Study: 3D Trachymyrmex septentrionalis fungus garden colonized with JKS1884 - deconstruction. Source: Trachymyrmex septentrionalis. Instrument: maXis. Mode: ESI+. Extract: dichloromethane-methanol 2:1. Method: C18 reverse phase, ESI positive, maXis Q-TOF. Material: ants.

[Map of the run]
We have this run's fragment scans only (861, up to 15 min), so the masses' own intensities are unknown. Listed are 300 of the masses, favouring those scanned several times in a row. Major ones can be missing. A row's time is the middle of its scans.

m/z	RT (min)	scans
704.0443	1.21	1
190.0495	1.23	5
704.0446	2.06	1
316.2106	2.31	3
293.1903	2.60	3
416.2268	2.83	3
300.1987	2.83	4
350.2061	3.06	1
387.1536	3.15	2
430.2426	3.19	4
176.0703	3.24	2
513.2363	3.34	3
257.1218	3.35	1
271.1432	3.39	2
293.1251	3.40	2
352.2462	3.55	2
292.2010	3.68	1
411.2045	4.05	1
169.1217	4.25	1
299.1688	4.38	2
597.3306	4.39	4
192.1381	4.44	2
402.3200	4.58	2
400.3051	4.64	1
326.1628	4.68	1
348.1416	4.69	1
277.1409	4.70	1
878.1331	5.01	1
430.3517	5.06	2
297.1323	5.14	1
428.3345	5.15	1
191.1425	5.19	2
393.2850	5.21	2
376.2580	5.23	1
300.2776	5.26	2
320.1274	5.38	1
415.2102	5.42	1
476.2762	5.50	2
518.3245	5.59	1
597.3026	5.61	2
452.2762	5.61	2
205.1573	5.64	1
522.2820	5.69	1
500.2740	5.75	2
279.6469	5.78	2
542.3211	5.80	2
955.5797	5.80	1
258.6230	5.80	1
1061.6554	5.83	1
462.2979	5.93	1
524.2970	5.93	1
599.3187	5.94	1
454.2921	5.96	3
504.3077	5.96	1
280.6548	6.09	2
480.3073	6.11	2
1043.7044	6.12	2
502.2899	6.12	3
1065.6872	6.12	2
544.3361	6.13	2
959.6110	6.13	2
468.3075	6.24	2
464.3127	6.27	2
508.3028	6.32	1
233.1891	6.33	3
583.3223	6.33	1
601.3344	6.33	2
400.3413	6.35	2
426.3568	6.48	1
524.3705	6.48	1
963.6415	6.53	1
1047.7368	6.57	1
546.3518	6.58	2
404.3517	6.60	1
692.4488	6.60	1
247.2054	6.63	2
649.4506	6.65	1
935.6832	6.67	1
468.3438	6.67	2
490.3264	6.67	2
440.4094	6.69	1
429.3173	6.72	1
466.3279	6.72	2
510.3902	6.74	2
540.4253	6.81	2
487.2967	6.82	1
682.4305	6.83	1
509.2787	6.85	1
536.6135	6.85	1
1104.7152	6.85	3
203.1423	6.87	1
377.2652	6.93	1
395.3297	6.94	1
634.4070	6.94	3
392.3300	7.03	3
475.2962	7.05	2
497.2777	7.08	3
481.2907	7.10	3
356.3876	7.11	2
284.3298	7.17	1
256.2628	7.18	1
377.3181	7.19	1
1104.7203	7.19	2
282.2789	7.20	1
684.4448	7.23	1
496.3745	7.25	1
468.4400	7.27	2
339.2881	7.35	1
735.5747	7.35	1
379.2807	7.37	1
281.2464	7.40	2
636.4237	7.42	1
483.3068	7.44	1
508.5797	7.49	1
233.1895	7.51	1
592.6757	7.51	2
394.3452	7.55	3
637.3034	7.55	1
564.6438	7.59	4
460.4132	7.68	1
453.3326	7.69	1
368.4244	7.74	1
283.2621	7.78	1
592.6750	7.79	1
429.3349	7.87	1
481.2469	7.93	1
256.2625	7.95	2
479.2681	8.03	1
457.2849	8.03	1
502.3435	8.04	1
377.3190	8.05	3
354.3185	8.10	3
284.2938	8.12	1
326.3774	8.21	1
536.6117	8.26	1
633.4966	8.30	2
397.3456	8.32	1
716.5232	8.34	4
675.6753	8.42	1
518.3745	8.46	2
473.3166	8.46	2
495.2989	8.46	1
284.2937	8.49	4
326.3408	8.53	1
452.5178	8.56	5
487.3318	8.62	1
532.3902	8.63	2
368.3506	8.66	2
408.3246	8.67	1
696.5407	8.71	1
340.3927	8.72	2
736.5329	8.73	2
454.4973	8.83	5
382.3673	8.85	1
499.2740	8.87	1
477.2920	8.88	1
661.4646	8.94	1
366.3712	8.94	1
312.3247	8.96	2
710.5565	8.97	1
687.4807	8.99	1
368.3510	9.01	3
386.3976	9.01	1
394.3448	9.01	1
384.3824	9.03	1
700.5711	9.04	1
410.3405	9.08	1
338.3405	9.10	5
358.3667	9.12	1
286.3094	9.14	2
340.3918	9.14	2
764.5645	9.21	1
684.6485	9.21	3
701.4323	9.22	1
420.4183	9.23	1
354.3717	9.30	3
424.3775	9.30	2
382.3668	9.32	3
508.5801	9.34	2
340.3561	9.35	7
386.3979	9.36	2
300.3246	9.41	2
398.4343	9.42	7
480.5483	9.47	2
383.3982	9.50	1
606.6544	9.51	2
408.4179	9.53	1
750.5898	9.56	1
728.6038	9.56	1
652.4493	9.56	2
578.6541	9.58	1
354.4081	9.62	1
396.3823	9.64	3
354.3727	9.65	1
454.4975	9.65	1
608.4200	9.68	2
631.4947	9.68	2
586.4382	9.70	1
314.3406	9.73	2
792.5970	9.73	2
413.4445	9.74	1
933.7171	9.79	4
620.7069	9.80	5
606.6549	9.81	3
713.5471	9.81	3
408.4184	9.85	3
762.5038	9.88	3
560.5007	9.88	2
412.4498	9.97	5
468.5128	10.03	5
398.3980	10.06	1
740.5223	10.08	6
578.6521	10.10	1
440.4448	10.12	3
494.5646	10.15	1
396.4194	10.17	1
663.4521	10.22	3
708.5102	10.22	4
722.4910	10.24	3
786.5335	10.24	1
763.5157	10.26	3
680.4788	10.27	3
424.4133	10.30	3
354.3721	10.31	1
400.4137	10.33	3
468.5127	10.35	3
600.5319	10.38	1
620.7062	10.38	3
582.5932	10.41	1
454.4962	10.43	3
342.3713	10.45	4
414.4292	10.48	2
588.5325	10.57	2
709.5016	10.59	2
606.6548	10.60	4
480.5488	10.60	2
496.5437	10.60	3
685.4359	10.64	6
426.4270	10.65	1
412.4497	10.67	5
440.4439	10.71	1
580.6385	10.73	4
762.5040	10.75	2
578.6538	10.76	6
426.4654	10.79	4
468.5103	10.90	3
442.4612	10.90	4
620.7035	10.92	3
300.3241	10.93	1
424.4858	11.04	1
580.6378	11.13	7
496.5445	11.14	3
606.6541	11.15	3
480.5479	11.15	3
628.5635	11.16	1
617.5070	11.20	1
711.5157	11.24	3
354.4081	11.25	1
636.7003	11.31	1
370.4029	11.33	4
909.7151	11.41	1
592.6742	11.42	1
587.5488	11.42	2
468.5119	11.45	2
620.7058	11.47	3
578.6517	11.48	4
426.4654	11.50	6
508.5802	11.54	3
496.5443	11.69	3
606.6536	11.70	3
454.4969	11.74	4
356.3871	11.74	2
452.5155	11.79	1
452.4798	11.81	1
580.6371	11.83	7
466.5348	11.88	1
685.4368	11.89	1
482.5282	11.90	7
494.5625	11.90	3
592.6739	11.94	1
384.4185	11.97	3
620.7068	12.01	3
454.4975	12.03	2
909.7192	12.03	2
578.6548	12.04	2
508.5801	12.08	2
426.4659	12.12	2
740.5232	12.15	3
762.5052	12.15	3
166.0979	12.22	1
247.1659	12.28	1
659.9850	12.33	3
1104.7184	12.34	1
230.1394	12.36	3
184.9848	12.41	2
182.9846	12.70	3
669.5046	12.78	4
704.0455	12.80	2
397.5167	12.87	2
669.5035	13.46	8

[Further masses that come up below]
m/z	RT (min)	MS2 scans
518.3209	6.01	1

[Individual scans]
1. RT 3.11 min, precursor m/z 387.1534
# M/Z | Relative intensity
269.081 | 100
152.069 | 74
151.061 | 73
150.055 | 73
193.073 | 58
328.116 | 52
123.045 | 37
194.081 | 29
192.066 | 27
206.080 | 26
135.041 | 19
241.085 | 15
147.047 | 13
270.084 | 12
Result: [M+H]+ of C20H22N2O6; a weak lead is N-Acetyldopamine dimer-3, CC(=O)NCCc1ccc2c(c1)OC(NC(C)=O)C(c1ccc(O)c(O)c1)O2 or something close to it. Likely class: Benzodioxanes.
Possible structures for C20H22N2O6 [M+H]+ (probability):
- 0.38 N-Acetyldopamine dimer-3, CC(=O)NCCc1ccc2c(c1)OC(NC(C)=O)C(c1ccc(O)c(O)c1)O2
- 0.35 N-Acetyldopamine dimer-1, CC(=O)NCCc1ccc2c(c1)OC(c1ccc(O)c(O)c1)C(NC(C)=O)O2
- 0.27 not listed
Fragment ions:
- 123.045 = C7H7O2+
- 150.055 = C8H8NO2+
- 151.061 = C5H11O5+
- 192.066 = C10H10NO3+
- 193.073 = C10H11NO3+•
- 194.081 = C10H12NO3+
- 206.080 = C11H12NO3+
- 269.081 = C16H13O4+

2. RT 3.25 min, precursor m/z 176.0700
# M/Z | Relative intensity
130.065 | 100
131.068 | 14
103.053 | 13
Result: [M+H]+ of C10H9NO2, probably Indole-3-acetic acid, O=C(O)Cc1c[nH]c2ccccc12. Likely class: Indoles and derivatives.
Possible structures for C10H9NO2 [M+H]+ (probability):
- 0.71 Indole-3-acetic acid, O=C(O)Cc1c[nH]c2ccccc12
- 0.29 not listed
Fragment ions:
- 103.053 = C8H7+ (C2H3NO2 lost)
- 130.065 = C9H8N+ indolylmethyl (quinolinium)

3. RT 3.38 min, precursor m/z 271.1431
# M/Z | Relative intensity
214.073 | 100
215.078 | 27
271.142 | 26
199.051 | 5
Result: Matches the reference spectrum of Quinolactacin A. Formula C16H18N2O2, ion [M+H]+, structure CCC(C)C1NC(=O)c2c1n(C)c1ccccc1c2=O. Compound class: Quinolines and derivatives.
Fragment ions:
- 199.051 = C11H7N2O2+ (C5H12 lost)
- 214.073 = C12H10N2O2+•
- 271.142 = C16H19N2O2+ precursor

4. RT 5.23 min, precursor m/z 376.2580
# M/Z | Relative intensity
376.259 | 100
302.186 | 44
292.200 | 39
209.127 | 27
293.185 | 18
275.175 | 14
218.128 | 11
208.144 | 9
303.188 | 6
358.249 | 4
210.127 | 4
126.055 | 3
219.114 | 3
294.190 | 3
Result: [M+H]+ of C21H33N3O3, probably CC(C)(C)C(=O)Nc1cc(NC(=O)C(C)(C)C)cc(NC(=O)C(C)(C)C)c1. Likely class: Benzene and substituted derivatives.
Possible structures for C21H33N3O3 [M+H]+ (probability):
- 0.71 CC(C)(C)C(=O)Nc1cc(NC(=O)C(C)(C)C)cc(NC(=O)C(C)(C)C)c1
- 0.29 not listed
Fragment ions:
- 126.055 = C6H8NO2+
- 208.144 = C11H18N3O+
- 219.114 = C12H15N2O2+
- 275.175 = C16H23N2O2+ (*c1cc(NC(=O)C(C)(C)C)cc(NC(=O)C(C)(C)C)c1)
- 293.185 = C16H25N2O3+ (C5H9N lost)
- 302.186 = C17H24N3O2+ (C4H10O lost)
- 358.249 = C21H32N3O2+ (H2O lost)
- 376.259 = C21H34N3O3+ precursor

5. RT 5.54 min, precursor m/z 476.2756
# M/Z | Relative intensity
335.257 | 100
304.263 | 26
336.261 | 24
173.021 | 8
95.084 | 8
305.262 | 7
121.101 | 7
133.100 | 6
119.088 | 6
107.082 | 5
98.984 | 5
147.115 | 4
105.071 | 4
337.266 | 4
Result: LPE 18:3, C23H42NO7P, [M+H]+; lysophosphatidylethanolamine by its class-specific fragments.
Fragment ions:
- 98.984 = H4O4P+
- 121.101 = C9H13+
- 173.021 = C3H10O6P+
- 304.263 = C20H34NO+
- 335.257 = C21H35O3+

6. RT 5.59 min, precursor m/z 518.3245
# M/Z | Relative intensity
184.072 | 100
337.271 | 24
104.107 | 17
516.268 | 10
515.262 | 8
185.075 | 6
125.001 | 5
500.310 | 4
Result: lysophosphatidylcholine; LPC 18:3; C26H48NO7P; [M+H]+.
Fragment ions:
- 104.107 = C5H14NO+
- 125.001 = C2H6O4P+

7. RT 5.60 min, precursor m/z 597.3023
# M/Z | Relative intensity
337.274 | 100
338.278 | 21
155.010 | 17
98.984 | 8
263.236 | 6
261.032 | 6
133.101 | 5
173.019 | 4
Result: Tentatively the lipid LPI 18:2 (C27H49O12P, [M+H]+).
Fragment ions:
- 98.984 = H4O4P+
- 133.101 = C10H13+
- 155.010 = C3H8O5P+
- 261.032 = C13H10O4P+
- 337.274 = C21H37O3+

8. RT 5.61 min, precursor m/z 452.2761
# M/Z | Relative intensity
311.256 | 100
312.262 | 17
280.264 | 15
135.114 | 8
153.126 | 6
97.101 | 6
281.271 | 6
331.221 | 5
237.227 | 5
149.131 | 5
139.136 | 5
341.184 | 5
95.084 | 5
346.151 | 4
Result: lysophosphatidylethanolamine; LPE 16:1; C21H42NO7P; [M+H]+.
Fragment ions:
- 97.101 = C7H13+
- 280.264 = C18H34NO+

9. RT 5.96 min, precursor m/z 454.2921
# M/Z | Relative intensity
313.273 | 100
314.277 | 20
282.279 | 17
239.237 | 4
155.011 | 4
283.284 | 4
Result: [M+H]+ of LPE 16:0, C21H44NO7P (rule-based lipid annotation).
Fragment ions:
- 155.011 = C3H8O5P+
- 239.237 = C16H31O+
- 282.279 = C18H36NO+
- 313.273 = C19H37O3+

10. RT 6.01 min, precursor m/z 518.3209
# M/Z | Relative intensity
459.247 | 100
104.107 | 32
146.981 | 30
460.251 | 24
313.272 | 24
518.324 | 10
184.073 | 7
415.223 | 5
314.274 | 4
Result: Lipid LPC 16:0 (C24H50NO7P, [M+Na]+); chains and positions are not fixed.
Fragment ions:
- 104.107 = C5H14NO+
- 415.223 = C19H37NaO6P+
- 459.247 = C21H41NaO7P+ (C3H9N lost)
- 518.324 = C24H50NNaO7P+ precursor

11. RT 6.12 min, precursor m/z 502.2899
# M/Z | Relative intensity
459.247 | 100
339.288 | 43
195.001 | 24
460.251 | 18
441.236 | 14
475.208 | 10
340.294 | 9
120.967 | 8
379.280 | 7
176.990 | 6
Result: LPE 18:1, C23H46NO7P, [M+Na]+ (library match). Compound class: lysophosphatidylethanolamine.
Fragment ions:
- 441.236 = C21H39NaO6P+ (C2H7NO lost)
- 459.247 = C21H41NaO7P+ (C2H5N lost)

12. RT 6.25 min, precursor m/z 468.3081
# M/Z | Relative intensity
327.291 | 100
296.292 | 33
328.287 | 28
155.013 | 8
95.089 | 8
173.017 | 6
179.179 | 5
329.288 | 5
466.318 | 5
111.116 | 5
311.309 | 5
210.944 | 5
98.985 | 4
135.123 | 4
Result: LPE 17:0, C22H46NO7P, [M+H]+; lysophosphatidylethanolamine by its class-specific fragments. The spectrum gives chain length, not branching or attachment site.
Fragment ions:
- 98.985 = H4O4P+
- 111.116 = C8H15+
- 327.291 = C20H39O3+

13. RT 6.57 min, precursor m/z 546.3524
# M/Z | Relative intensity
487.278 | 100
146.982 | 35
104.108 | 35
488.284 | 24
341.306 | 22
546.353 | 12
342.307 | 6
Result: C26H54NO7P, seen as [M+Na]+: LPC 18:0. Class: lysophosphatidylcholine.
Fragment ions:
- 104.108 = C5H14NO+
- 146.982 = C2H5NaO4P+
- 341.306 = C21H41O3+
- 487.278 = C23H45NaO7P+ (C3H9N lost)
- 546.353 = C26H54NNaO7P+ precursor

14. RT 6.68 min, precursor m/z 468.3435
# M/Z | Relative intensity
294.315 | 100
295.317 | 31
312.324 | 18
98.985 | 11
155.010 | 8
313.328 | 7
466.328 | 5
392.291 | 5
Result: Probably LPE O-18:0, C23H50NO6P, as [M+H]+.
Fragment ions:
- 98.985 = H4O4P+
- 155.010 = C3H8O5P+
- 294.315 = C20H40N+
- 392.291 = C20H43NO4P+ (C3H8O2 lost)

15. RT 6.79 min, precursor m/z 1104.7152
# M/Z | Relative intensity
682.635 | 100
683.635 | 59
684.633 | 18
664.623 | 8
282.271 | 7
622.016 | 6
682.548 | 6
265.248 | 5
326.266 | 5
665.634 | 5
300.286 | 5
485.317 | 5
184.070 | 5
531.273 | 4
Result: [M+H]+ of C54H106NO19P; a weak lead is MIPC-D (C24), CCCCCCCCCCCCCCCCCCCCCC(O)C(O)C(=O)NC(COP(=O)(O)OC1C(O)C(O)C(O)C(O)C1OC1OC(CO)C(O)C(O)C1O)C(O)C(O)CCCCCCCCCCCCCC or something close to it.
Possible structures for C54H106NO19P [M+H]+ (probability):
- 0.16 MIPC-D (C24), CCCCCCCCCCCCCCCCCCCCCC(O)C(O)C(=O)NC(COP(=O)(O)OC1C(O)C(O)C(O)C(O)C1OC1OC(CO)C(O)C(O)C1O)C(O)C(O)CCCCCCCCCCCCCC
- 0.84 not listed
Fragment ions:
- 485.317 = C30H46O3P+
- 664.623 = C42H82NO4+
- 682.548 = C36H76NO10+
- 682.635 = C42H84NO5+

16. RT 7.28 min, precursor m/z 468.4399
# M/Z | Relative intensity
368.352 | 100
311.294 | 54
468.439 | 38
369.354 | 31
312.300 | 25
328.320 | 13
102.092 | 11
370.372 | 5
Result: [M+H]+ of C29H57NO3; a weak lead is CCCCCCCCCCCCCCCCCC(=O)OCCN1C(C)(C)CC(O)CC1(C)C or something close to it. Likely class: Fatty Acyls.
Fragment ions:
- 102.092 = C5H12NO+
- 311.294 = C20H39O2+
- 368.352 = C23H46NO2+
- 468.439 = C29H58NO3+ precursor

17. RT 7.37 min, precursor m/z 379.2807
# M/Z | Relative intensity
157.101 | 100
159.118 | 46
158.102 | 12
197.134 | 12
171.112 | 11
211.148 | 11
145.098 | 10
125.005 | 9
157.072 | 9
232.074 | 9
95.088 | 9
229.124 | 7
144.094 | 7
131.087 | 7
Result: Lipid MG 18:1 (C21H40O4, [M+Na]+); chains and positions are not fixed. Another ion of the same compound would help confirm this.
Fragment ions:
- 157.101 = C12H13+
- 159.118 = C12H15+

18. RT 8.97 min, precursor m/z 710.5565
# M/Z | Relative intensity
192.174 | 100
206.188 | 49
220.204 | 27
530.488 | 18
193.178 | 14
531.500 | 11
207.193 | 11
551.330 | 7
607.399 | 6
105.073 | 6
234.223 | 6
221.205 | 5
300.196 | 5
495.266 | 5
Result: Probably HexCer 35:3;O2, C41H75NO8, as [M+H]+.
Fragment ions:
- 192.174 = C13H22N+
- 234.223 = C16H28N+
- 300.196 = C19H26NO2+
- 530.488 = C39H62+•
- 531.500 = C32H67O5+

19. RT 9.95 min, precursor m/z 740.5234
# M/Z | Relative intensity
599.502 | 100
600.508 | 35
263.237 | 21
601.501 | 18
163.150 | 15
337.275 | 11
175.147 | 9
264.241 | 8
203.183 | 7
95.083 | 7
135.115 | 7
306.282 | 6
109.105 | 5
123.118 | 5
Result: Level 3: PE 36:4 | C41H74NO8P | [M+H]+.
Fragment ions:
- 123.118 = C9H15+
- 263.237 = C18H31O+
- 337.275 = C21H37O3+
- 599.502 = C39H67O4+

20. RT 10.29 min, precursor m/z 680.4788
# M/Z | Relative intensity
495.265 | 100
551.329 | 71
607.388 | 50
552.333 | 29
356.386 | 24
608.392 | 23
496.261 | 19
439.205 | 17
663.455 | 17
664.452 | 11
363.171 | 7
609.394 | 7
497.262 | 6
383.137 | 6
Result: [M+NH4]+ of C42H63O4P, probably Tris(2,4-di-tert-butylphenyl)phosphate, CC(C)(C)c1ccc(OP(=O)(Oc2ccc(C(C)(C)C)cc2C(C)(C)C)Oc2ccc(C(C)(C)C)cc2C(C)(C)C)c(C(C)(C)C)c1. Likely class: Organic phosphoric acids and derivatives.
Possible structures for C42H63O4P [M+NH4]+ (probability):
- 0.77 Tris(2,4-di-tert-butylphenyl)phosphate, CC(C)(C)c1ccc(OP(=O)(Oc2ccc(C(C)(C)C)cc2C(C)(C)C)Oc2ccc(C(C)(C)C)cc2C(C)(C)C)c(C(C)(C)C)c1
- 0.23 not listed
Fragment ions:
- 363.171 = C20H28O4P+
- 439.205 = C26H32O4P+
- 495.265 = C30H40O4P+
- 496.261 = C29H39NO4P+
- 551.329 = C34H48O4P+
- 663.455 = C42H64O4P+ (NH3 lost)
- 664.452 = C41H63NO4P+ (CH4 lost)

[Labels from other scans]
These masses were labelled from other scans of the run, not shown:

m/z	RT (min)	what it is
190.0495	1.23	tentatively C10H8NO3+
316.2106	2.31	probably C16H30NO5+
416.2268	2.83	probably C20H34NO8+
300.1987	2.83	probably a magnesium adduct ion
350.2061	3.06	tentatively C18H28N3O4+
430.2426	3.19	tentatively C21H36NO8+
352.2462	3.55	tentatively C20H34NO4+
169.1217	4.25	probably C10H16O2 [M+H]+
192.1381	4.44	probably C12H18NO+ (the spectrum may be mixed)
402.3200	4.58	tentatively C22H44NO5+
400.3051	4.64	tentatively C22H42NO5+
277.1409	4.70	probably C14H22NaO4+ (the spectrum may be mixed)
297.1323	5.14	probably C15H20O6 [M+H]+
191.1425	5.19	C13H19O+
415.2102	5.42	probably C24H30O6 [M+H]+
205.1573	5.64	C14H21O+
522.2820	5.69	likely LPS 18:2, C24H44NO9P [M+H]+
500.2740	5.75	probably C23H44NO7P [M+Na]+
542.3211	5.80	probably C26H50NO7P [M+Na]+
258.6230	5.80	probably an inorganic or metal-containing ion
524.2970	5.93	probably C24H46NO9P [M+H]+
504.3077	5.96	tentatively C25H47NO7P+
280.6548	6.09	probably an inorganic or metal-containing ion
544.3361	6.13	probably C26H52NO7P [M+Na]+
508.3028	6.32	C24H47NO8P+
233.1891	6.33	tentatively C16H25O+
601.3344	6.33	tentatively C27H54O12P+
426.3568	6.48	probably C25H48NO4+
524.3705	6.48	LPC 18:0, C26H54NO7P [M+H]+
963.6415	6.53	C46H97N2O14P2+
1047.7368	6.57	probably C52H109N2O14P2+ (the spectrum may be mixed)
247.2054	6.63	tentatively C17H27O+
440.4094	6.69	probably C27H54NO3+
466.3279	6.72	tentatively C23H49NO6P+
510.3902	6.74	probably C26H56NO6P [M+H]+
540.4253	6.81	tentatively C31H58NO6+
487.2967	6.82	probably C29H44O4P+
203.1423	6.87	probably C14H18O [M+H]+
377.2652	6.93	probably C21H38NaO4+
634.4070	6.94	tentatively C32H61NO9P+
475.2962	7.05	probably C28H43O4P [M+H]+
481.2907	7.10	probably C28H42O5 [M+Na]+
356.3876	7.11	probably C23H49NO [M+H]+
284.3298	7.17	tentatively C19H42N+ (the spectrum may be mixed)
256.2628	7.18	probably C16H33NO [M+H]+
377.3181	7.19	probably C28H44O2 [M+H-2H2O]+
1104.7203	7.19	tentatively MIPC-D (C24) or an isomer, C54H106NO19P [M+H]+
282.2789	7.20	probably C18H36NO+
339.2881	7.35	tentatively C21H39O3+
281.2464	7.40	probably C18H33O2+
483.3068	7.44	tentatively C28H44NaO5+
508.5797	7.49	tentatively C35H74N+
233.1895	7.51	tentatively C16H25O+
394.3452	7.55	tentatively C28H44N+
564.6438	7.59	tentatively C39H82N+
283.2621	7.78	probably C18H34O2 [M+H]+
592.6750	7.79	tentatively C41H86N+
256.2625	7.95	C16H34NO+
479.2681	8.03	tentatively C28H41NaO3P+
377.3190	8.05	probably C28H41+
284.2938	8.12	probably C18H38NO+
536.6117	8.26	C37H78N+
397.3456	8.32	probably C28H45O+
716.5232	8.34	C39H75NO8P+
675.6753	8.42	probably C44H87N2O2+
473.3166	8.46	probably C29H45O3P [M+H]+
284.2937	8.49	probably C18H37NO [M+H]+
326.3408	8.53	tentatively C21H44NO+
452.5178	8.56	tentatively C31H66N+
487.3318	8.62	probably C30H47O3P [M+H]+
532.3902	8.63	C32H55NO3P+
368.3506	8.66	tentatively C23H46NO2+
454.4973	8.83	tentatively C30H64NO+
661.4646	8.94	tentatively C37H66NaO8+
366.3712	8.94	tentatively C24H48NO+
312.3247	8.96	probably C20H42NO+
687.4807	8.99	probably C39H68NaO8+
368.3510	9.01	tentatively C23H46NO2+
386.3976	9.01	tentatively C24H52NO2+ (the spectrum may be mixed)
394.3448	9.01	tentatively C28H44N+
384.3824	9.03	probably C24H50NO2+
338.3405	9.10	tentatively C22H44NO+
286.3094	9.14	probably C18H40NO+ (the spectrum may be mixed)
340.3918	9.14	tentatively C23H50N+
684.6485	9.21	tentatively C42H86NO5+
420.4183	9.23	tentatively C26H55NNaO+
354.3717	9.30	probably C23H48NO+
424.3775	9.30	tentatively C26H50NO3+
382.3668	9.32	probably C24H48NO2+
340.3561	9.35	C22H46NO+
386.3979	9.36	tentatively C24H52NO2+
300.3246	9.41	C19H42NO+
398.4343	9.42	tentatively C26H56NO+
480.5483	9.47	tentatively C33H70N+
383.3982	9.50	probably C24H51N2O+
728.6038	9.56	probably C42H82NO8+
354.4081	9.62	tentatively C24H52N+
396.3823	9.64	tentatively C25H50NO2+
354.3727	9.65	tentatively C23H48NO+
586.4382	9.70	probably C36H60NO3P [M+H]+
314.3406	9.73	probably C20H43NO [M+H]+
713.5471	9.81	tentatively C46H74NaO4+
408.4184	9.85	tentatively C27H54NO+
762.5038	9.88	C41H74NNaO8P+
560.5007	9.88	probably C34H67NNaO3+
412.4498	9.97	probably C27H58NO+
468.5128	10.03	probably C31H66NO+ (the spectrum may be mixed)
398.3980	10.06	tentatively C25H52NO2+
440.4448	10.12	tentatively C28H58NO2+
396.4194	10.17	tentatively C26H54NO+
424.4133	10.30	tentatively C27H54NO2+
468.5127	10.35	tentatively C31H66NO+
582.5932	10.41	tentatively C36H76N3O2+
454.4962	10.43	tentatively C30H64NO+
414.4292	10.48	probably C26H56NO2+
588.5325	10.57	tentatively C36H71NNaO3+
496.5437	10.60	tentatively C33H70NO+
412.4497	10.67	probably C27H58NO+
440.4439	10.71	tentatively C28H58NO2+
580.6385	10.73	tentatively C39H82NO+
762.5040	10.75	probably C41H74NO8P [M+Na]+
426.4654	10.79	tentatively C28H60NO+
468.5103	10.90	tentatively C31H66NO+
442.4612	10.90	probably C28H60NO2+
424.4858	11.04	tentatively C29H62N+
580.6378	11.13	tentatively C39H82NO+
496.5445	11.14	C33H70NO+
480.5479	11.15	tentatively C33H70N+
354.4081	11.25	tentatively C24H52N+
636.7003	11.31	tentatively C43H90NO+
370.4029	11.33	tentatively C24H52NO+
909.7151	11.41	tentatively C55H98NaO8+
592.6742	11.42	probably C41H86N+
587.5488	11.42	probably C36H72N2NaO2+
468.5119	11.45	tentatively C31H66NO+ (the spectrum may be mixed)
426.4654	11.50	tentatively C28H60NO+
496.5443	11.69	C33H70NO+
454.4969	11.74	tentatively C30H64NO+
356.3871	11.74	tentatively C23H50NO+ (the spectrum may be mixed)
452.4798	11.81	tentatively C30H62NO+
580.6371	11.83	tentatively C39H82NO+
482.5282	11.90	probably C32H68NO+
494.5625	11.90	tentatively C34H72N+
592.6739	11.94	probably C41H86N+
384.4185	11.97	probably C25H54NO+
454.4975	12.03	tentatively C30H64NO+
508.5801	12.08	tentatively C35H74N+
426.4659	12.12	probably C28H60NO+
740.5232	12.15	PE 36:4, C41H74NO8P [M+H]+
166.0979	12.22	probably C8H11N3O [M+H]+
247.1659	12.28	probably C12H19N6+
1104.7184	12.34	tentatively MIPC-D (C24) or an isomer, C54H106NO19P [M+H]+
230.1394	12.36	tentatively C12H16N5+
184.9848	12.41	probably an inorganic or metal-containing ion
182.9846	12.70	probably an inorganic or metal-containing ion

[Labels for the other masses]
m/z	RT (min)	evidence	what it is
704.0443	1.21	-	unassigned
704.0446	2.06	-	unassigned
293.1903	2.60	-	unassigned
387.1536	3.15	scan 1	tentatively N-Acetyldopamine dimer-3 or an isomer, C20H22N2O6 [M+H]+
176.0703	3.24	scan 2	likely Indole-3-acetic acid, C10H9NO2 [M+H]+
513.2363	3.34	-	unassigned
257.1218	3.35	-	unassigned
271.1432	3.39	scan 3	putatively Quinolactacin A, C16H18N2O2 [M+H]+
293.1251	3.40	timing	probably [M+Na]+ of the molecule that gives 271.1432 (putatively Quinolactacin A)
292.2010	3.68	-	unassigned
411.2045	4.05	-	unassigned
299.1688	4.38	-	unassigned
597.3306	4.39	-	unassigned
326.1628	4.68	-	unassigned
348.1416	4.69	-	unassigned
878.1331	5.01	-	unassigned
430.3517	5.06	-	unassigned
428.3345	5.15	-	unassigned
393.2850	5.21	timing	probably [M+NH4]+ of the molecule that gives 376.2580 (C21H33N3O3), usually a lab contaminant
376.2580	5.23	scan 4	likely CC(C)(C)C(=O)Nc1cc(NC(=O)C(C)(C)C)cc(NC(=O)C(C)(C)C)c1, C21H33N3O3 [M+H]+, usually a lab contaminant
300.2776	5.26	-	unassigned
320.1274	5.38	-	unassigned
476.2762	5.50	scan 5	LPE 18:3, C23H42NO7P [M+H]+
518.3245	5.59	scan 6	LPC 18:3, C26H48NO7P [M+H]+
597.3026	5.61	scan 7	tentatively LPI 18:2, C27H49O12P [M+H]+
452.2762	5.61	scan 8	LPE 16:1, C21H42NO7P [M+H]+
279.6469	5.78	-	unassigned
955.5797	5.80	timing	probably [2M+H]+ of the molecule that gives 500.2740 (C23H44NO7P)
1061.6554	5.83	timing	probably [2M+Na]+ of the molecule that gives 542.3211 (C26H50NO7P)
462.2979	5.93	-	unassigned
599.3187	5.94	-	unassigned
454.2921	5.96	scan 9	LPE 16:0, C21H44NO7P [M+H]+
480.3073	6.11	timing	probably [M+H]+ of the molecule that gives 502.2899 (putatively LPE 18:1)
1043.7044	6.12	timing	probably [2M+H]+ of the molecule that gives 544.3361 (C26H52NO7P)
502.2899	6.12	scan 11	putatively LPE 18:1, C23H46NO7P [M+Na]+
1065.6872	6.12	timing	probably [2M+Na]+ of the molecule that gives 544.3361 (C26H52NO7P)
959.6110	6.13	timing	probably [2M+H]+ of the molecule that gives 502.2899 (putatively LPE 18:1)
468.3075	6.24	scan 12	LPE 17:0, C22H46NO7P [M+H]+
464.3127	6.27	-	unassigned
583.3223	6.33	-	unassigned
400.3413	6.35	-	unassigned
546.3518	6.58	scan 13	putatively LPC 18:0, C26H54NO7P [M+Na]+
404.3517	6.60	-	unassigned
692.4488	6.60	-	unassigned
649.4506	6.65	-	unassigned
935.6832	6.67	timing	probably [2M+H]+ of the molecule that gives 468.3438 (likely LPE O-18:0)
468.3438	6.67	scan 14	likely LPE O-18:0, C23H50NO6P [M+H]+
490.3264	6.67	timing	probably [M+Na]+ of the molecule that gives 468.3438 (likely LPE O-18:0)
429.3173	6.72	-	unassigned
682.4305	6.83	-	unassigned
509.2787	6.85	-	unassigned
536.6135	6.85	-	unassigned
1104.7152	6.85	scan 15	tentatively MIPC-D (C24) or an isomer, C54H106NO19P [M+H]+
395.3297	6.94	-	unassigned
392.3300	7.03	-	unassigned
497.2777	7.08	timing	probably [M+Na]+ of the molecule that gives 475.2962 (C28H43O4P)
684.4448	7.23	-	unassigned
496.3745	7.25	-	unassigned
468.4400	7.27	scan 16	tentatively CCCCCCCCCCCCCCCCCC(=O)OCCN1C(C)(C)CC(O)CC1(C)C or an isomer, C29H57NO3 [M+H]+, usually a lab contaminant
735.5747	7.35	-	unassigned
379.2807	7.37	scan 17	likely MG 18:1, C21H40O4 [M+Na]+
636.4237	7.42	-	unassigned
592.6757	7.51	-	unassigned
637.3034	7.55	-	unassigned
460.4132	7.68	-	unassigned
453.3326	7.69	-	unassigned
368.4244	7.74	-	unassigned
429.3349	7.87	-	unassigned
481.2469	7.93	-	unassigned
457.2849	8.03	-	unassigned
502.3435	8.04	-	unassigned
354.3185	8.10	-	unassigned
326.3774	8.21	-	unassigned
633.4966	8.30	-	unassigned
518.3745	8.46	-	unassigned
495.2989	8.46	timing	probably [M+Na]+ of the molecule that gives 473.3166 (C29H45O3P)
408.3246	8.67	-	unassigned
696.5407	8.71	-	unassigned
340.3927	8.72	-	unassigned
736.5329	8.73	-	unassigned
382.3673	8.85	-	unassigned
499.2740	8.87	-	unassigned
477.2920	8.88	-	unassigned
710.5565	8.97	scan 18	likely HexCer 35:3;O2, C41H75NO8 [M+H]+
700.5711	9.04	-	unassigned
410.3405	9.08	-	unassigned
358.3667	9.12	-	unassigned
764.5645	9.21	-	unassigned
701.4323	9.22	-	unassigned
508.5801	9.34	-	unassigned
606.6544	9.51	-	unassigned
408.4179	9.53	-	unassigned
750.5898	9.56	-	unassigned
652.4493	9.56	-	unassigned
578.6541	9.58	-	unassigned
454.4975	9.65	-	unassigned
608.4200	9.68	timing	probably [M+Na]+ of the molecule that gives 586.4382 (C36H60NO3P)
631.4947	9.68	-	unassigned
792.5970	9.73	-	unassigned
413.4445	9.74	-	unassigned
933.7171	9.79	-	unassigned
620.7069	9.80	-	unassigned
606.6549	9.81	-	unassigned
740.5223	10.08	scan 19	PE 36:4, C41H74NO8P [M+H]+
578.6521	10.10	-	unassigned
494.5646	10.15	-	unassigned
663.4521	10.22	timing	probably [M+H]+ of the molecule that gives 680.4788 (likely Tris(2,4-di-tert-butylphenyl)phosphate), usually a lab contaminant
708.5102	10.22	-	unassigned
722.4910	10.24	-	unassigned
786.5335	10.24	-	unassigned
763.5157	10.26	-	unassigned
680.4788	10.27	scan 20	likely Tris(2,4-di-tert-butylphenyl)phosphate, C42H63O4P [M+NH4]+, usually a lab contaminant
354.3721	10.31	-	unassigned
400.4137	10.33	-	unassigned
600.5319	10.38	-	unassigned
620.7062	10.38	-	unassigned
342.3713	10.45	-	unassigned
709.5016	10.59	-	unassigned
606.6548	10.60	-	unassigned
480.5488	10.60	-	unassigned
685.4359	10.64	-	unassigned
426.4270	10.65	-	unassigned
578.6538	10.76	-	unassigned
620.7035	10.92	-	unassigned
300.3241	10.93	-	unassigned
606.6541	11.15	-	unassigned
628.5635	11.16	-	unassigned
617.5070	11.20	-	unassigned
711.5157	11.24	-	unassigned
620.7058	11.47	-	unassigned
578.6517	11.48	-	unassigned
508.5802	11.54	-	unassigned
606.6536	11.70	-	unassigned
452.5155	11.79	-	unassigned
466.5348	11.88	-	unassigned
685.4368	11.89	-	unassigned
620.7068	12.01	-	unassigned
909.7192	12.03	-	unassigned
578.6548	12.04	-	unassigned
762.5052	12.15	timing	probably [M+Na]+ of the molecule that gives 740.5232 (PE 36:4)
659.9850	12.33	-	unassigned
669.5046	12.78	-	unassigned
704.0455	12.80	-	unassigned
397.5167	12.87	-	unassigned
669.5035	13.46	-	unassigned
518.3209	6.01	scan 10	LPC 16:0, C24H50NO7P [M+Na]+

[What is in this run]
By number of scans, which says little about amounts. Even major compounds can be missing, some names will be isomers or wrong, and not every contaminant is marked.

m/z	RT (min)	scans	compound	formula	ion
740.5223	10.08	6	PE 36:4	C41H74NO8P	[M+H]+
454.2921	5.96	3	LPE 16:0	C21H44NO7P	[M+H]+
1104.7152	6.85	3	tentatively MIPC-D (C24) or an isomer	C54H106NO19P	[M+H]+
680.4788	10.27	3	likely Tris(2,4-di-tert-butylphenyl)phosphate, usually a lab contaminant	C42H63O4P	[M+NH4]+
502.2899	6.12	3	putatively LPE 18:1	C23H46NO7P	[M+Na]+
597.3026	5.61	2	tentatively LPI 18:2	C27H49O12P	[M+H]+
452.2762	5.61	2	LPE 16:1	C21H42NO7P	[M+H]+
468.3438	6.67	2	likely LPE O-18:0	C23H50NO6P	[M+H]+
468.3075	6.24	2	LPE 17:0	C22H46NO7P	[M+H]+
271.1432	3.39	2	putatively Quinolactacin A	C16H18N2O2	[M+H]+
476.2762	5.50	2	LPE 18:3	C23H42NO7P	[M+H]+
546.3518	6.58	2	putatively LPC 18:0	C26H54NO7P	[M+Na]+
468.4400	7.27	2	tentatively CCCCCCCCCCCCCCCCCC(=O)OCCN1C(C)(C)CC(O)CC1(C)C or an isomer, usually a lab contaminant	C29H57NO3	[M+H]+
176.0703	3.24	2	likely Indole-3-acetic acid	C10H9NO2	[M+H]+
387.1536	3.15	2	tentatively N-Acetyldopamine dimer-3 or an isomer	C20H22N2O6	[M+H]+
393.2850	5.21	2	likely CC(C)(C)C(=O)Nc1cc(NC(=O)C(C)(C)C)cc(NC(=O)C(C)(C)C)c1, usually a lab contaminant	C21H33N3O3	probably [M+NH4]+
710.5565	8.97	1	likely HexCer 35:3;O2	C41H75NO8	[M+H]+
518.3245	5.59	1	LPC 18:3	C26H48NO7P	[M+H]+
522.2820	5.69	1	likely LPS 18:2	C24H44NO9P	[M+H]+
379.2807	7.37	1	likely MG 18:1	C21H40O4	[M+Na]+
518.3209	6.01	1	LPC 16:0	C24H50NO7P	[M+Na]+